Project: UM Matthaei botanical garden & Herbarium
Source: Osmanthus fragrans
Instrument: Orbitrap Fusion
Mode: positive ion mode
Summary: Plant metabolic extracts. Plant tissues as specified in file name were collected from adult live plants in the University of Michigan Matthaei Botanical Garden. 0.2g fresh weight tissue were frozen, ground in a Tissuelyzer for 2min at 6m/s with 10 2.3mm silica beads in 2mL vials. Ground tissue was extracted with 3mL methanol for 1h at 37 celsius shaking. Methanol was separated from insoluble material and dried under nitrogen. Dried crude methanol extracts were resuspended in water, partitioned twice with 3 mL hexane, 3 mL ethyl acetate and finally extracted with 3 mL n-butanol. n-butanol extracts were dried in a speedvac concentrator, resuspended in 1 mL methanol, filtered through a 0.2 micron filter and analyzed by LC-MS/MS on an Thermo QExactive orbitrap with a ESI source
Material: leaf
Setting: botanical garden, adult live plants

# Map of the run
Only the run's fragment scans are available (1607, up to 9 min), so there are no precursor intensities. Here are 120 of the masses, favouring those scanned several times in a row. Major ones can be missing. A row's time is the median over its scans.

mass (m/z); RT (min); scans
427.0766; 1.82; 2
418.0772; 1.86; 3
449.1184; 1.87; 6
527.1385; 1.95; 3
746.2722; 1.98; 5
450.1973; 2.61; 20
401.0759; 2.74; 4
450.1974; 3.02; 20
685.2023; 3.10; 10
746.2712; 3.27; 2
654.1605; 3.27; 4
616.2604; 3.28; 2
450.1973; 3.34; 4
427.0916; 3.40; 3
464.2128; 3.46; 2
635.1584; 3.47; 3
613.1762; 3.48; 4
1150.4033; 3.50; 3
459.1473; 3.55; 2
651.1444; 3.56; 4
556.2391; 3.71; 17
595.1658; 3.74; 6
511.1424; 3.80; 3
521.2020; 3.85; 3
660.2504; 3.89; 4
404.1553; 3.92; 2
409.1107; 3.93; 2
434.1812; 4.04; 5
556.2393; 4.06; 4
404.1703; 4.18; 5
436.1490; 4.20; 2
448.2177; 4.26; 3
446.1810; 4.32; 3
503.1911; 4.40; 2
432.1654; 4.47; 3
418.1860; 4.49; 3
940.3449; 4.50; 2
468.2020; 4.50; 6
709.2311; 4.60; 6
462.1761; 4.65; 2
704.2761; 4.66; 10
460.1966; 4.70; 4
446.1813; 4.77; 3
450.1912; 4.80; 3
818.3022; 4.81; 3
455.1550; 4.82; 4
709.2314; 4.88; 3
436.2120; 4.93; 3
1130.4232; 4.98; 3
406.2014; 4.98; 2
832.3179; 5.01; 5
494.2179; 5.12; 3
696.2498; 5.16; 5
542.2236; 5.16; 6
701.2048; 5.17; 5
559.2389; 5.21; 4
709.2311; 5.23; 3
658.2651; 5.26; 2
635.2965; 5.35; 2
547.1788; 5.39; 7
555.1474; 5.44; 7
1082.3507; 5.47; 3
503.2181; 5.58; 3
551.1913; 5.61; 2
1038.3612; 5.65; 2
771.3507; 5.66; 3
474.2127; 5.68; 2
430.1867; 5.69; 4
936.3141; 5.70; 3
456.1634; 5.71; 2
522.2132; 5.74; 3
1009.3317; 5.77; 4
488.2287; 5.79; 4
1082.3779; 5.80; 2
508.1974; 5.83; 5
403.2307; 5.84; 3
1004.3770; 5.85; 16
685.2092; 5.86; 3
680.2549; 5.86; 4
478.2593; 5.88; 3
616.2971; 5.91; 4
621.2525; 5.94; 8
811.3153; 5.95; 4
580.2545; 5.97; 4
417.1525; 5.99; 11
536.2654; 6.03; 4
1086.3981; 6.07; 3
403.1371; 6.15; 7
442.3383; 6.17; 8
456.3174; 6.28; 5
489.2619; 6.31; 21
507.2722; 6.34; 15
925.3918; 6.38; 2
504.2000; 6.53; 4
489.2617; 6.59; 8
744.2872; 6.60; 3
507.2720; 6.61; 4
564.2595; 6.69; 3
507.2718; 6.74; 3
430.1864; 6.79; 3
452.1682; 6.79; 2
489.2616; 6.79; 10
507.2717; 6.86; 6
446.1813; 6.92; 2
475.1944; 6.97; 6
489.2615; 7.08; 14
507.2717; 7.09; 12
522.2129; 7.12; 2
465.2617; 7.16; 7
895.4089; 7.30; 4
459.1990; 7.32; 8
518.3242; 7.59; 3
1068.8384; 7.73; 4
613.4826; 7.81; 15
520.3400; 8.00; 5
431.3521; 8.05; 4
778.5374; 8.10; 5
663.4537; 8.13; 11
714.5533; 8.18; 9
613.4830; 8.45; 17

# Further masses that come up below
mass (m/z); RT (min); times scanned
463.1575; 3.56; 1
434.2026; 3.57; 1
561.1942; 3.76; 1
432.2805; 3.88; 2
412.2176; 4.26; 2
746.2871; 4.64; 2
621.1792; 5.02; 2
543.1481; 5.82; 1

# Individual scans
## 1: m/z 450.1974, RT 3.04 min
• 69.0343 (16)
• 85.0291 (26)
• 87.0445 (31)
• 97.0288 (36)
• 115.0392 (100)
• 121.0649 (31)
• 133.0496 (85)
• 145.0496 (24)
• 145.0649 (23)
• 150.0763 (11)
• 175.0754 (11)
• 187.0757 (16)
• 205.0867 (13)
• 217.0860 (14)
C19H28O11, seen as [M+NH4]+. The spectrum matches osmanthuside H, OCC1(O)COC(OCC2OC(OCCc3ccc(O)cc3)C(O)C(O)C2O)C1O (MSI level 2). Ambiguous: Darendoside A (OCC1OC(OCCc2ccc(O)cc2)C(OC2OCC(O)(CO)C2O)C(O)C1O) fits too. Class: Organic oxygen compounds > Organooxygen compounds.
Fragment ions:
  69.0343: C4H5O+
  85.0291: C4H5O2+
  87.0445: C4H7O2+
  97.0288: C5H5O2+
  115.0392: C5H7O3+
  121.0649: C8H9O+
  133.0496: C5H9O4+
  145.0496: C6H9O4+
  145.0649: C10H9O+
  150.0763: C5H12NO4+
  175.0754: C11H11O2+
  187.0757: C12H11O2+
  205.0867: C12H13O3+
  217.0860: C13H13O3+

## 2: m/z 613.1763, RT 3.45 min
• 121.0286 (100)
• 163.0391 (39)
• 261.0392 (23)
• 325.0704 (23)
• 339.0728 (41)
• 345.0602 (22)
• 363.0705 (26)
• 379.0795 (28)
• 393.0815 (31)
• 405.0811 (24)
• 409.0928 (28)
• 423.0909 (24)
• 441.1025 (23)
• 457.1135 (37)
Tentatively O=C(CC(=O)c1c(O)c(C2OC(CO)C(O)C(O)C2O)c(O)c(C2OC(CO)C(O)C(O)C2O)c1O)c1ccc(O)cc1 or a related isomer (C27H32O16, [M+H]+). (p = 0.52).
Fragment ions:
  121.0286: C7H5O2+
  163.0391: C9H7O3+
  261.0392: C13H9O6+
  325.0704: C18H13O6+
  345.0602: C17H13O8+
  363.0705: C17H15O9+
  393.0815: C18H17O10+
  405.0811: C19H17O10+
  441.1025: C19H21O12+
Possible structures for C27H32O16 [M+H]+ (probability):
  O=C(CC(=O)c1c(O)c(C2OC(CO)C(O)C(O)C2O)c(O)c(C2OC(CO)C(O)C(O)C2O)c1O)c1ccc(O)cc1, p=0.41
  O=C1CC(O)(c2ccc(O)cc2)Oc2c1c(O)c(C1OC(CO)C(O)C(O)C1O)c(O)c2C1OC(CO)C(O)C(O)C1O, p=0.14
  none of these, p=0.45

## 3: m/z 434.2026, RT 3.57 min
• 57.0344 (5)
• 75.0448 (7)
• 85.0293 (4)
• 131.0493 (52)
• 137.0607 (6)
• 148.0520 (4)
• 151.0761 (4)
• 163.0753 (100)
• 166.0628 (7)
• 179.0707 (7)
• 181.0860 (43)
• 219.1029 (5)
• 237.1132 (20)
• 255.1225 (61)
Tentatively COc1cc(C=CCO)ccc1OC(CO)COC1OC(CO)C(O)C(O)C1O or a related isomer (C19H28O10, [M+NH4]+). (p = 0.52).
Fragment ions:
  57.0344: C3H5O+
  75.0448: C3H7O2+
  131.0493: C9H7O+
  137.0607: C8H9O2+
  151.0761: C9H11O2+
  163.0753: C10H11O2+
  179.0707: C10H11O3+
  181.0860: C10H13O3+
  237.1132: C13H17O4+
  255.1225: C13H19O5+
Possible structures for C19H28O10 [M+NH4]+ (probability):
  COc1cc(C=CCO)ccc1OC(CO)COC1OC(CO)C(O)C(O)C1O, p=0.28
  COc1cc(C=CCOC(CO)COC2OC(CO)C(O)C(O)C2O)ccc1O, p=0.13
  none of these, p=0.59

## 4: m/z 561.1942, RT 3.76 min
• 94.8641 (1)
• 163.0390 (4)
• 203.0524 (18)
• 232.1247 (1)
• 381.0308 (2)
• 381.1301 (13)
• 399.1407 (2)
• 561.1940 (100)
Tentatively Tanegoside (Not validated), COc1cc(C2OCC(C(OC3OC(CO)C(O)C(O)C3O)c3ccc(O)c(OC)c3)C2CO)ccc1O or a related isomer (C26H34O12, [M+Na]+). (p = 0.54).
Fragment ions:
  163.0390: C9H7O3+
  203.0524: C6H12NaO6+
  381.1301: C20H22NaO6+
  399.1407: C20H24NaO7+
  561.1940: C26H34NaO12+ precursor
Possible structures for C26H34O12 [M+Na]+ (probability):
  Tanegoside (Not validated), COc1cc(C2OCC(C(OC3OC(CO)C(O)C(O)C3O)c3ccc(O)c(OC)c3)C2CO)ccc1O, p=0.16
  none of these, p=0.84

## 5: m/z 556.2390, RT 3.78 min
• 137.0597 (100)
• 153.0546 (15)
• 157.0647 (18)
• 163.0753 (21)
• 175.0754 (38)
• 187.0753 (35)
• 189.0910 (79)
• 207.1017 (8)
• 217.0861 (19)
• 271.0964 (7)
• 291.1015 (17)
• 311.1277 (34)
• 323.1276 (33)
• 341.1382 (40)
Appears at about the same time as scan 4, and together they fit one molecule, C26H34O12, as [M+Na]+ there and [M+NH4]+ here. Without that clue: Level 2: C26H34O12 | [M+NH4]+ | COc1cc(C(O)C2COC(c3ccc(OC4OC(CO)C(O)C(O)C4O)c(OC)c3)C2CO)ccc1O A positional isomer or stereoisomer could give the same spectrum. Class: Lignans, neolignans and related compounds / Lignan glycosides.
Fragment ions:
  137.0597: C8H9O2+
  153.0546: C8H9O3+
  157.0647: C11H9O+
  163.0753: C10H11O2+
  175.0754: C11H11O2+
  187.0753: C12H11O2+
  189.0910: C12H13O2+
  207.1017: C12H15O3+
  217.0861: C13H13O3+
  271.0964: C16H15O4+
  291.1015: C19H15O3+

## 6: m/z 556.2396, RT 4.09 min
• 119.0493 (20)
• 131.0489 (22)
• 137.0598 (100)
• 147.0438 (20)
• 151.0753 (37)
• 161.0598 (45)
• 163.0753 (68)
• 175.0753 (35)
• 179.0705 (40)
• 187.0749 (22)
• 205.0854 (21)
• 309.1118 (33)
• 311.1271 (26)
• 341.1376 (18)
Tentatively COc1cc(C(OC2OC(CO)C(O)C(O)C2O)C(CO)Oc2ccc(C=CCO)cc2OC)ccc1O or a related isomer (C26H34O12, [M+NH4]+). (p = 0.53).
Fragment ions:
  119.0493: C8H7O+
  131.0489: C9H7O+
  137.0598: C8H9O2+
  147.0438: C9H7O2+
  151.0753: C9H11O2+
  161.0598: C10H9O2+
  163.0753: C10H11O2+
  175.0753: C11H11O2+
  179.0705: C10H11O3+
  187.0749: C12H11O2+
  205.0854: C12H13O3+

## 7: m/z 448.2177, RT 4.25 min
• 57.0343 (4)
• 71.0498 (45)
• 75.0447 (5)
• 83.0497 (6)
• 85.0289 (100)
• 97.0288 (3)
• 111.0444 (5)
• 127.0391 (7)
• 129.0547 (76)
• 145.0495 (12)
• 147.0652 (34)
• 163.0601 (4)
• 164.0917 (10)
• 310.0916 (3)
Tentatively CC1OC(OC2C(O)C(CO)OC(OCCc3ccccc3)C2O)C(O)C(O)C1O or a related isomer (C20H30O10, [M+NH4]+). (p = 0.52). Likely class: Organooxygen compounds.
Fragment ions:
  71.0498: C4H7O+
  75.0447: C3H7O2+
  83.0497: C5H7O+
  85.0289: C4H5O2+
  111.0444: C6H7O2+
  127.0391: C6H7O3+
  129.0547: C6H9O3+
  145.0495: C6H9O4+
  147.0652: C6H11O4+
  163.0601: C6H11O5+
  164.0917: C6H14NO4+

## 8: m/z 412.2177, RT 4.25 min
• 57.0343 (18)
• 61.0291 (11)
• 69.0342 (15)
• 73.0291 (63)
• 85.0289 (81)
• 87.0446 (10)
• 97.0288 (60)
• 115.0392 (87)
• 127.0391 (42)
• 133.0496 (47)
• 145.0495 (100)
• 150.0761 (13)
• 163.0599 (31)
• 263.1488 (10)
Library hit: 3-Hexenylvicianoside; C17H30O10; [M+NH4]+; CCC=CCCOC1OC(COC2OCC(O)C(O)C2O)C(O)C(O)C1O. Stereochemistry is not determined. Belongs to Lipids and lipid-like molecules / Fatty Acyls.
Fragment ions:
  57.0343: C3H5O+
  61.0291: C2H5O2+
  69.0342: C4H5O+
  73.0291: C3H5O2+
  85.0289: C4H5O2+
  97.0288: C5H5O2+
  115.0392: C5H7O3+
  127.0391: C6H7O3+
  133.0496: C5H9O4+
  145.0495: C6H9O4+
  150.0761: C5H12NO4+
  163.0599: C6H11O5+
  263.1488: C12H23O6+

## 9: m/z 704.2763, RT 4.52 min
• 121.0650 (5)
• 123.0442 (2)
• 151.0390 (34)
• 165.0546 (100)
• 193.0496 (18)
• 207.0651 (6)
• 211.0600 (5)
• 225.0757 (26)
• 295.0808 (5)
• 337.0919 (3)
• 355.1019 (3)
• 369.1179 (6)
Putatively Nuezhenide (C31H42O17, [M+NH4]+): CC=C1C(OC2OC(CO)C(O)C(O)C2O)OC=C(C(=O)OC)C1CC(=O)OCC1OC(OCCc2ccc(O)cc2)C(O)C(O)C1O Regioisomers cannot be ruled out by MS2. (Lipids and lipid-like molecules / Saccharolipids).
Fragment ions:
  121.0650: C8H9O+
  151.0390: C8H7O3+
  165.0546: C9H9O3+
  193.0496: C10H9O4+
  207.0651: C11H11O4+
  211.0600: C10H11O5+
  225.0757: C11H13O5+
  295.0808: C14H15O7+
  337.0919: C16H17O8+
  355.1019: C16H19O9+
  369.1179: C17H21O9+

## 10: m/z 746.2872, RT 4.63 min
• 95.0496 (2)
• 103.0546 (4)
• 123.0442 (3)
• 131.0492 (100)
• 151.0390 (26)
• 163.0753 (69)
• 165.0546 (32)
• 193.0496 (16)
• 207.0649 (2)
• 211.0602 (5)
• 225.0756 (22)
Tentatively CC=C1C(OC2OC(CO)C(O)C(O)C2O)OC=C(C(=O)OC)C1CC(=O)OCC1OC(Oc2ccc(C=CCO)cc2OC)C(O)C(O)C1O or a related isomer (C33H44O18, [M+NH4]+). (p = 0.51). Likely class: Saccharolipids.
Fragment ions:
  103.0546: C8H7+
  131.0492: C9H7O+
  151.0390: C8H7O3+
  163.0753: C10H11O2+
  165.0546: C9H9O3+
  193.0496: C10H9O4+
  211.0602: C10H11O5+
  225.0756: C11H13O5+

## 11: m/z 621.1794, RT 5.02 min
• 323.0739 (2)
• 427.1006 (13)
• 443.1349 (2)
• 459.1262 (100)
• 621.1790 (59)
Tentatively 10-Acetoxyoleuropein, COC(=O)C1=COC(OC2OC(CO)C(O)C(O)C2O)C(=CCOC(C)=O)C1CC(=O)OCCc1ccc(O)c(O)c1 or a related isomer (C27H34O15, [M+Na]+). (p = 0.60). Likely class: Prenol lipids.
Fragment ions:
  427.1006: C20H20NaO9+
  459.1262: C21H24NaO10+
  621.1790: C27H34NaO15+ precursor

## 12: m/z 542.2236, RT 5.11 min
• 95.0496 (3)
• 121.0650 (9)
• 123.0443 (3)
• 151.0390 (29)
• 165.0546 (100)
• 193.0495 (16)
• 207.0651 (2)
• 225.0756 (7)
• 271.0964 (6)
Tentatively Ligstroside, CC=C1C(OC2OC(CO)C(O)C(O)C2O)OC=C(C(=O)OC)C1CC(=O)OCCc1ccc(O)cc1 or a related isomer (C25H32O12, [M+NH4]+). (p = 0.52). Likely class: Prenol lipids.
Fragment ions:
  121.0650: C8H9O+
  151.0390: C8H7O3+
  165.0546: C9H9O3+
  193.0495: C10H9O4+
  225.0756: C11H13O5+
  271.0964: C16H15O4+
Possible structures for C25H32O12 [M+NH4]+ (probability):
  Ligstroside, CC=C1C(OC2OC(CO)C(O)C(O)C2O)OC=C(C(=O)OC)C1CC(=O)OCCc1ccc(O)cc1, p=0.24
  CC=C1C(OC2OC(CO)C(O)C(O)C2O)OC=C(C(=O)OC)C1CC(=O)Oc1ccc(CCO)cc1, p=0.09
  none of these, p=0.67

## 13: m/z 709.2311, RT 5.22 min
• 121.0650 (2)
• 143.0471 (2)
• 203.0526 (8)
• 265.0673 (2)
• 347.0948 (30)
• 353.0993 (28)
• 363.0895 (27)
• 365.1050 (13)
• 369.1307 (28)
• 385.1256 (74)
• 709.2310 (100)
Tentative: Excelside b (C31H42O17, [M+Na]+), CC=C1C(OC2OC(COC3OC(CO)C(O)C(O)C3O)C(O)C(O)C2O)OC=C(C(=O)OC)C1CC(=O)OCCc1ccc(O)cc1, or a close isomer. (Lipids and lipid-like molecules > Prenol lipids).
Fragment ions:
  121.0650: C8H9O+
  143.0471: C8H8NaO+
  203.0526: C6H12NaO6+
  347.0948: C12H20NaO10+
  353.0993: C18H18NaO6+
  363.0895: C12H20NaO11+
  365.1050: C12H22NaO11+
  369.1307: C19H22NaO6+
  385.1256: C19H22NaO7+
  709.2310: C31H42NaO17+ precursor

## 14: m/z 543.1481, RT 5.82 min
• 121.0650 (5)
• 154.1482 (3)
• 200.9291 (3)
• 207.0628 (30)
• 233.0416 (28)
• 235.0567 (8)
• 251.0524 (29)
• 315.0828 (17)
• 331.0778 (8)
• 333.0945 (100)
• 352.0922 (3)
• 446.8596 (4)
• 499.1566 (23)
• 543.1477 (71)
Tentatively 6'-O-Cinnamoyl-8-epikingisidic acid, CC1OC(=O)CC2C(C(=O)O)=COC(OC3OC(COC(=O)C=Cc4ccccc4)C(O)C(O)C3O)C12 or a related isomer (C25H28O12, [M+Na]+). (p = 0.52).
Fragment ions:
  121.0650: C8H9O+
  207.0628: C9H12NaO4+
  233.0416: C10H10NaO5+
  251.0524: C10H12NaO6+
  333.0945: C15H18NaO7+
  499.1566: C24H28NaO10+
  543.1477: C25H28NaO12+ precursor
Possible structures for C25H28O12 [M+Na]+ (probability):
  6'-O-Cinnamoyl-8-epikingisidic acid, CC1OC(=O)CC2C(C(=O)O)=COC(OC3OC(COC(=O)C=Cc4ccccc4)C(O)C(O)C3O)C12, p=0.38
  C=CC1C(OC2OC(COC(=O)C=Cc3ccccc3)C(O)C(O)C2O)OC=C(C(=O)O)C1CC(=O)O, p=0.28
  none of these, p=0.34

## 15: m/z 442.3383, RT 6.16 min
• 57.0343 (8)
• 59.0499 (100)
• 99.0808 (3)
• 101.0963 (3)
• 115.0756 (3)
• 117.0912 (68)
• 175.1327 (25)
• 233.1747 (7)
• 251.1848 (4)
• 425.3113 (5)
[M+NH4]+ of C21H44O8, probably PPG (7), CC(O)COC(C)COC(C)COC(C)COC(C)COC(C)COC(C)CO. (p = 0.86). Likely class: Organooxygen compounds.
Fragment ions:
  57.0343: C3H5O+
  59.0499: C3H7O+
  117.0912: C6H13O2+
  175.1327: C9H19O3+
  233.1747: C12H25O4+
  425.3113: C21H45O8+
Possible structures for C21H44O8 [M+NH4]+ (probability):
  PPG (7), CC(O)COC(C)COC(C)COC(C)COC(C)COC(C)COC(C)CO, p=0.86
  CC(O)COCC(C)OCC(C)OCC(C)OCC(C)OCC(C)OCC(C)O, p=0.03
  none of these, p=0.11

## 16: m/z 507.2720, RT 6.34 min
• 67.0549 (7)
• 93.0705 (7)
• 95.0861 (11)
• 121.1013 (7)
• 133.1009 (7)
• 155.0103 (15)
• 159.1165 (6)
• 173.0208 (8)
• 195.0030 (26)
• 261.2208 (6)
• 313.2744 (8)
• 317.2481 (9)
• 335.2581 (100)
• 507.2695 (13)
Probably LPG 18:3, C24H43O9P, as [M+H]+. (p = 0.79).
Fragment ions:
  67.0549: C5H7+
  93.0705: C7H9+
  95.0861: C7H11+
  121.1013: C9H13+
  133.1009: C10H13+
  155.0103: C3H8O5P+
  159.1165: C12H15+
  173.0208: C3H10O6P+
  261.2208: C18H29O+
  313.2744: C19H37O3+
  317.2481: C21H33O2+
  335.2581: C21H35O3+
  507.2695: C24H44O9P+ precursor

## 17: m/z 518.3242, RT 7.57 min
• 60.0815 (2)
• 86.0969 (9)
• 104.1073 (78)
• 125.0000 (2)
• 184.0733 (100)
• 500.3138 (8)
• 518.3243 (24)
Lipid: LPC 18:3 (C26H48NO7P, [M+H]+).
Fragment ions:
  86.0969: C5H12N+
  104.1073: C5H14NO+
  184.0733: C5H15NO4P+
  500.3138: C26H47NO6P+
  518.3243: C26H49NO7P+ precursor

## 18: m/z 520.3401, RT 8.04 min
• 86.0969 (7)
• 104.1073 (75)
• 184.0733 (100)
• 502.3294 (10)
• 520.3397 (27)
lysophosphatidylcholine; LPC 18:2; C26H50NO7P; [M+H]+.
Fragment ions:
  86.0969: C5H12N+
  104.1073: C5H14NO+
  184.0733: C5H15NO4P+
  502.3294: C26H49NO6P+
  520.3397: C26H51NO7P+ precursor

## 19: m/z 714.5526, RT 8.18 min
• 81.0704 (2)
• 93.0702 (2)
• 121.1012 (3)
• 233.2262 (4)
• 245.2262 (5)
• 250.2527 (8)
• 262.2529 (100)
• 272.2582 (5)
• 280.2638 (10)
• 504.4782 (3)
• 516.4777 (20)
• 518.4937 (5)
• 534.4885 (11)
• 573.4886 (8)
A weak lead: HexCer 34:2;O3, C40H75NO9, [M+H]+. (p = 0.63).
Fragment ions:
  233.2262: C17H29+
  245.2262: C18H29+
  250.2527: C17H32N+
  262.2529: C18H32N+
  272.2582: C16H34NO2+
  280.2638: C18H34NO+
  516.4777: C34H62NO2+
  518.4937: C34H64NO2+
  534.4885: C34H64NO3+
  573.4886: C37H65O4+

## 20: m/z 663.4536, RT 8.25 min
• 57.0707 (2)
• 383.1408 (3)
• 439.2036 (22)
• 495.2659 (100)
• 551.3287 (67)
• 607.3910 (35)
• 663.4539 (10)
C42H63O4P, seen as [M+H]+. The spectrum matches Tris(2,4-di-tert-butylphenyl)phosphate, CC(C)(C)c1ccc(OP(=O)(Oc2ccc(C(C)(C)C)cc2C(C)(C)C)Oc2ccc(C(C)(C)C)cc2C(C)(C)C)c(C(C)(C)C)c1 (MSI level 2). (Organic acids and derivatives > Organic phosphoric acids and derivatives).
Fragment ions:
  383.1408: C22H24O4P+
  439.2036: C26H32O4P+
  495.2659: C30H40O4P+
  551.3287: C34H48O4P+
  607.3910: C38H56O4P+
  663.4539: C42H64O4P+ precursor

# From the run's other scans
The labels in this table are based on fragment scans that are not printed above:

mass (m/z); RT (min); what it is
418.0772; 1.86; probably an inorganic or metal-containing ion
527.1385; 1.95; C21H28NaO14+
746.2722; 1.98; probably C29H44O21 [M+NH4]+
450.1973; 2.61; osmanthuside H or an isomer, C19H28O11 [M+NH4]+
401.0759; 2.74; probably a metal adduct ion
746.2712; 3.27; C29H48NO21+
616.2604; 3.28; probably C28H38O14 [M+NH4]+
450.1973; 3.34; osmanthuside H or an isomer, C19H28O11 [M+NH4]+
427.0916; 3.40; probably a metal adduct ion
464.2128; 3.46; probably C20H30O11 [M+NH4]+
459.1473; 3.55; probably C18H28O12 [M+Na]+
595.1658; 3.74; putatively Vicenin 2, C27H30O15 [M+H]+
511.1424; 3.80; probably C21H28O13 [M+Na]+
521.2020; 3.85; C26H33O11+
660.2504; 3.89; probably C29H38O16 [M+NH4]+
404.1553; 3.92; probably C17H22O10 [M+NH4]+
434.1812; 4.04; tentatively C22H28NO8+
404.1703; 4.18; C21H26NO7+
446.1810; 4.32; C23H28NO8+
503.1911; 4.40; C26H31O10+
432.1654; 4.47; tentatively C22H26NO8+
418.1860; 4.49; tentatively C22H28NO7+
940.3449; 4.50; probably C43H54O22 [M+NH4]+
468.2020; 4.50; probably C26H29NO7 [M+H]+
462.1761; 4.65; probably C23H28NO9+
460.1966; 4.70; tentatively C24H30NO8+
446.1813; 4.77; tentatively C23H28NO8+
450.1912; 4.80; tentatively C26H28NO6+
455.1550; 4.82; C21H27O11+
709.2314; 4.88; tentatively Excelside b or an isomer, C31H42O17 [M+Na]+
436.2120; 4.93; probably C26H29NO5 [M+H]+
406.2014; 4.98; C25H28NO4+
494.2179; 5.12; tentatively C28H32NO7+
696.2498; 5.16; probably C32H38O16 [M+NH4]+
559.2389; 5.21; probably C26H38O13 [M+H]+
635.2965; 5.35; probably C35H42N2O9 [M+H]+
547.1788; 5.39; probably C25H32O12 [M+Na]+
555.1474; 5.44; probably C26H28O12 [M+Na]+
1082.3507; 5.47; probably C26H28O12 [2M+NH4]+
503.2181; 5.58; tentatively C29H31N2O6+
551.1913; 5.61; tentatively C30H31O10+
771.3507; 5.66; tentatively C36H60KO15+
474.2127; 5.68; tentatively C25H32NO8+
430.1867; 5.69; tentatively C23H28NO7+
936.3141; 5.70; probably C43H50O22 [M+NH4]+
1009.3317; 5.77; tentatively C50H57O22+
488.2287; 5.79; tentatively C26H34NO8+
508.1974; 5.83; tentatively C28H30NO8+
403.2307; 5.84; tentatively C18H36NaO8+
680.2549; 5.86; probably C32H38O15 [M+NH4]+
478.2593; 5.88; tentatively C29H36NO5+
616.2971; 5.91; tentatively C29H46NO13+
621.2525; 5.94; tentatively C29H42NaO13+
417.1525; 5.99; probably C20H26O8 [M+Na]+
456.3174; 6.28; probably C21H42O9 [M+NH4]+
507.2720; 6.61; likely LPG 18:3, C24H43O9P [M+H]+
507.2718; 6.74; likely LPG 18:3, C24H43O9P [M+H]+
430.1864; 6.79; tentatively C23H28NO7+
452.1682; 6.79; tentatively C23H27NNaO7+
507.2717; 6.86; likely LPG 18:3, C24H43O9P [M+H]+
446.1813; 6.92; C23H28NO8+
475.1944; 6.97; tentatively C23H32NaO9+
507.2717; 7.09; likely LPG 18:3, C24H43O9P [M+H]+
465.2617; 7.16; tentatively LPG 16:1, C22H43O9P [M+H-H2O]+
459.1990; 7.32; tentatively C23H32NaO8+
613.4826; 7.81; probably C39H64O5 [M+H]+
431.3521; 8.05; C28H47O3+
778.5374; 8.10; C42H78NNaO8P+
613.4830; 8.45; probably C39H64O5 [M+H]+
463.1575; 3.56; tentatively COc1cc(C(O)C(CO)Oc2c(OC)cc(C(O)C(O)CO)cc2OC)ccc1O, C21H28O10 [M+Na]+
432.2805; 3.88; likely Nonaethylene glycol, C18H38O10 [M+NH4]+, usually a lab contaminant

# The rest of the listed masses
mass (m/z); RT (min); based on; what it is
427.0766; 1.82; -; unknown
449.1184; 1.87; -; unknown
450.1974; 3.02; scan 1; putatively osmanthuside H or an isomer, C19H28O11 [M+NH4]+
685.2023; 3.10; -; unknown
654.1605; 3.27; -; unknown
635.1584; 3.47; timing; probably [M+Na]+ of the molecule that gives 613.1762 (C27H32O16)
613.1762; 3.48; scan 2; tentatively O=C(CC(=O)c1c(O)c(C2OC(CO)C(O)C(O)C2O)c(O)c(C2OC(CO)C(O)C(O)C2O)c1O)c1ccc(O)cc1 or an isomer, C27H32O16 [M+H]+
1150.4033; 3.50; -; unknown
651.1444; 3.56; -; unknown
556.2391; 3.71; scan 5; putatively COc1cc(C(O)C2COC(c3ccc(OC4OC(CO)C(O)C(O)C4O)c(OC)c3)C2CO)ccc1O or an isomer, C26H34O12 [M+NH4]+
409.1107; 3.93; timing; probably [M+Na]+ of the molecule that gives 404.1553 (C17H22O10)
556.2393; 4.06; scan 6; tentatively COc1cc(C(OC2OC(CO)C(O)C(O)C2O)C(CO)Oc2ccc(C=CCO)cc2OC)ccc1O or an isomer, C26H34O12 [M+NH4]+
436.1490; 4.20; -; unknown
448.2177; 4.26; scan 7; tentatively CC1OC(OC2C(O)C(CO)OC(OCCc3ccccc3)C2O)C(O)C(O)C1O or an isomer, C20H30O10 [M+NH4]+
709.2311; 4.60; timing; probably [M+Na]+ of the molecule that gives 704.2761 (putatively Nuezhenide or an isomer)
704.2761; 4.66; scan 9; putatively Nuezhenide or an isomer, C31H42O17 [M+NH4]+
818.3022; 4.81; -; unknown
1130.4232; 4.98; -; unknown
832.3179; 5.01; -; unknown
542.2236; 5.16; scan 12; tentatively Ligstroside or an isomer, C25H32O12 [M+NH4]+
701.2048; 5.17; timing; probably [M+Na]+ of the molecule that gives 696.2498 (C32H38O16)
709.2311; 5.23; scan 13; tentatively Excelside b or an isomer, C31H42O17 [M+Na]+
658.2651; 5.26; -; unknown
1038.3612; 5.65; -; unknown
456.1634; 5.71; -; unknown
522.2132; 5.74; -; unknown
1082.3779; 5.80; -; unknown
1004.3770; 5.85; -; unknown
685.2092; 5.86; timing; probably [M+Na]+ of the molecule that gives 680.2549 (C32H38O15)
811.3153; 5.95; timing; probably [2M+Na]+ of the molecule that gives 417.1525 (C20H26O8)
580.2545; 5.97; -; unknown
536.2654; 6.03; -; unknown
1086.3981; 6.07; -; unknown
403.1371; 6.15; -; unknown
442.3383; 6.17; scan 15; likely PPG (7), C21H44O8 [M+NH4]+, usually a lab contaminant
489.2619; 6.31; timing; probably [M+H-H2O]+ of the molecule that gives 507.2722 (likely LPG 18:3)
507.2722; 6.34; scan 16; likely LPG 18:3, C24H43O9P [M+H]+
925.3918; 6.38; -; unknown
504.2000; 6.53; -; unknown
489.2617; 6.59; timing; probably [M+H-H2O]+ of the molecule that gives 507.2720 (likely LPG 18:3)
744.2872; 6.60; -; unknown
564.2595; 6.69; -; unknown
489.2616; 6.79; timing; probably [M+H-H2O]+ of the molecule that gives 507.2717 (likely LPG 18:3)
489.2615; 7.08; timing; probably [M+H-H2O]+ of the molecule that gives 507.2717 (likely LPG 18:3)
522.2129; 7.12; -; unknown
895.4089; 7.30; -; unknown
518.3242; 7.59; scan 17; LPC 18:3, C26H48NO7P [M+H]+
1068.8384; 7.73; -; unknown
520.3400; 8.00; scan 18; LPC 18:2, C26H50NO7P [M+H]+
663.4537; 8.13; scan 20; putatively Tris(2,4-di-tert-butylphenyl)phosphate, C42H63O4P [M+H]+, usually a lab contaminant
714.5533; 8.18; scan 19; tentatively HexCer 34:2;O3, C40H75NO9 [M+H]+
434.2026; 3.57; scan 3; tentatively COc1cc(C=CCO)ccc1OC(CO)COC1OC(CO)C(O)C(O)C1O or an isomer, C19H28O10 [M+NH4]+
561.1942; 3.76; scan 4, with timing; tentatively Tanegoside (Not validated) or an isomer, C26H34O12 [M+Na]+, though it may just be [M+Na]+ of the molecule that gives 556.2391 (C26H34O12)
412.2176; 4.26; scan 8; putatively 3-Hexenylvicianoside or an isomer, C17H30O10 [M+NH4]+
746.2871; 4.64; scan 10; tentatively CC=C1C(OC2OC(CO)C(O)C(O)C2O)OC=C(C(=O)OC)C1CC(=O)OCC1OC(Oc2ccc(C=CCO)cc2OC)C(O)C(O)C1O or an isomer, C33H44O18 [M+NH4]+
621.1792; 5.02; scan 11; tentatively 10-Acetoxyoleuropein or an isomer, C27H34O15 [M+Na]+
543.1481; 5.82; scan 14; tentatively 6'-O-Cinnamoyl-8-epikingisidic acid or an isomer, C25H28O12 [M+Na]+

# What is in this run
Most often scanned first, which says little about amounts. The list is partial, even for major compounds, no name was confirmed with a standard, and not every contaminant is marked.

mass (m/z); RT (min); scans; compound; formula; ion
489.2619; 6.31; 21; likely LPG 18:3; C24H43O9P; probably [M+H-H2O]+
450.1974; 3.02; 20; putatively osmanthuside H or an isomer; C19H28O11; [M+NH4]+
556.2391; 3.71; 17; putatively COc1cc(C(O)C2COC(c3ccc(OC4OC(CO)C(O)C(O)C4O)c(OC)c3)C2CO)ccc1O or an isomer; C26H34O12; [M+NH4]+
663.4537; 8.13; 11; putatively Tris(2,4-di-tert-butylphenyl)phosphate, usually a lab contaminant; C42H63O4P; [M+H]+
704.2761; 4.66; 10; putatively Nuezhenide or an isomer; C31H42O17; [M+NH4]+
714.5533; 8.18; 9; tentatively HexCer 34:2;O3; C40H75NO9; [M+H]+
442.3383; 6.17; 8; likely PPG (7), usually a lab contaminant; C21H44O8; [M+NH4]+
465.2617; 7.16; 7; tentatively LPG 16:1; C22H43O9P; [M+H-H2O]+
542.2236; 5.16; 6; tentatively Ligstroside or an isomer; C25H32O12; [M+NH4]+
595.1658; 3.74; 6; putatively Vicenin 2; C27H30O15; [M+H]+
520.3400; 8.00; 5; LPC 18:2; C26H50NO7P; [M+H]+
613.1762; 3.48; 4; tentatively O=C(CC(=O)c1c(O)c(C2OC(CO)C(O)C(O)C2O)c(O)c(C2OC(CO)C(O)C(O)C2O)c1O)c1ccc(O)cc1 or an isomer; C27H32O16; [M+H]+
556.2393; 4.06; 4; tentatively COc1cc(C(OC2OC(CO)C(O)C(O)C2O)C(CO)Oc2ccc(C=CCO)cc2OC)ccc1O or an isomer; C26H34O12; [M+NH4]+
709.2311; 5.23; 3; tentatively Excelside b or an isomer; C31H42O17; [M+Na]+
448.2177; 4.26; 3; tentatively CC1OC(OC2C(O)C(CO)OC(OCCc3ccccc3)C2O)C(O)C(O)C1O or an isomer; C20H30O10; [M+NH4]+
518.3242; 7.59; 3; LPC 18:3; C26H48NO7P; [M+H]+
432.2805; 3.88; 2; likely Nonaethylene glycol, usually a lab contaminant; C18H38O10; [M+NH4]+
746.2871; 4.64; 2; tentatively CC=C1C(OC2OC(CO)C(O)C(O)C2O)OC=C(C(=O)OC)C1CC(=O)OCC1OC(Oc2ccc(C=CCO)cc2OC)C(O)C(O)C1O or an isomer; C33H44O18; [M+NH4]+
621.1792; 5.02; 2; tentatively 10-Acetoxyoleuropein or an isomer; C27H34O15; [M+Na]+
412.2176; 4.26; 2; putatively 3-Hexenylvicianoside or an isomer; C17H30O10; [M+NH4]+
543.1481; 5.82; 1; tentatively 6'-O-Cinnamoyl-8-epikingisidic acid or an isomer; C25H28O12; [M+Na]+
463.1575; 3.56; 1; tentatively COc1cc(C(O)C(CO)Oc2c(OC)cc(C(O)C(O)CO)cc2OC)ccc1O; C21H28O10; [M+Na]+
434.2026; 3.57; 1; tentatively COc1cc(C=CCO)ccc1OC(CO)COC1OC(CO)C(O)C(O)C1O or an isomer; C19H28O10; [M+NH4]+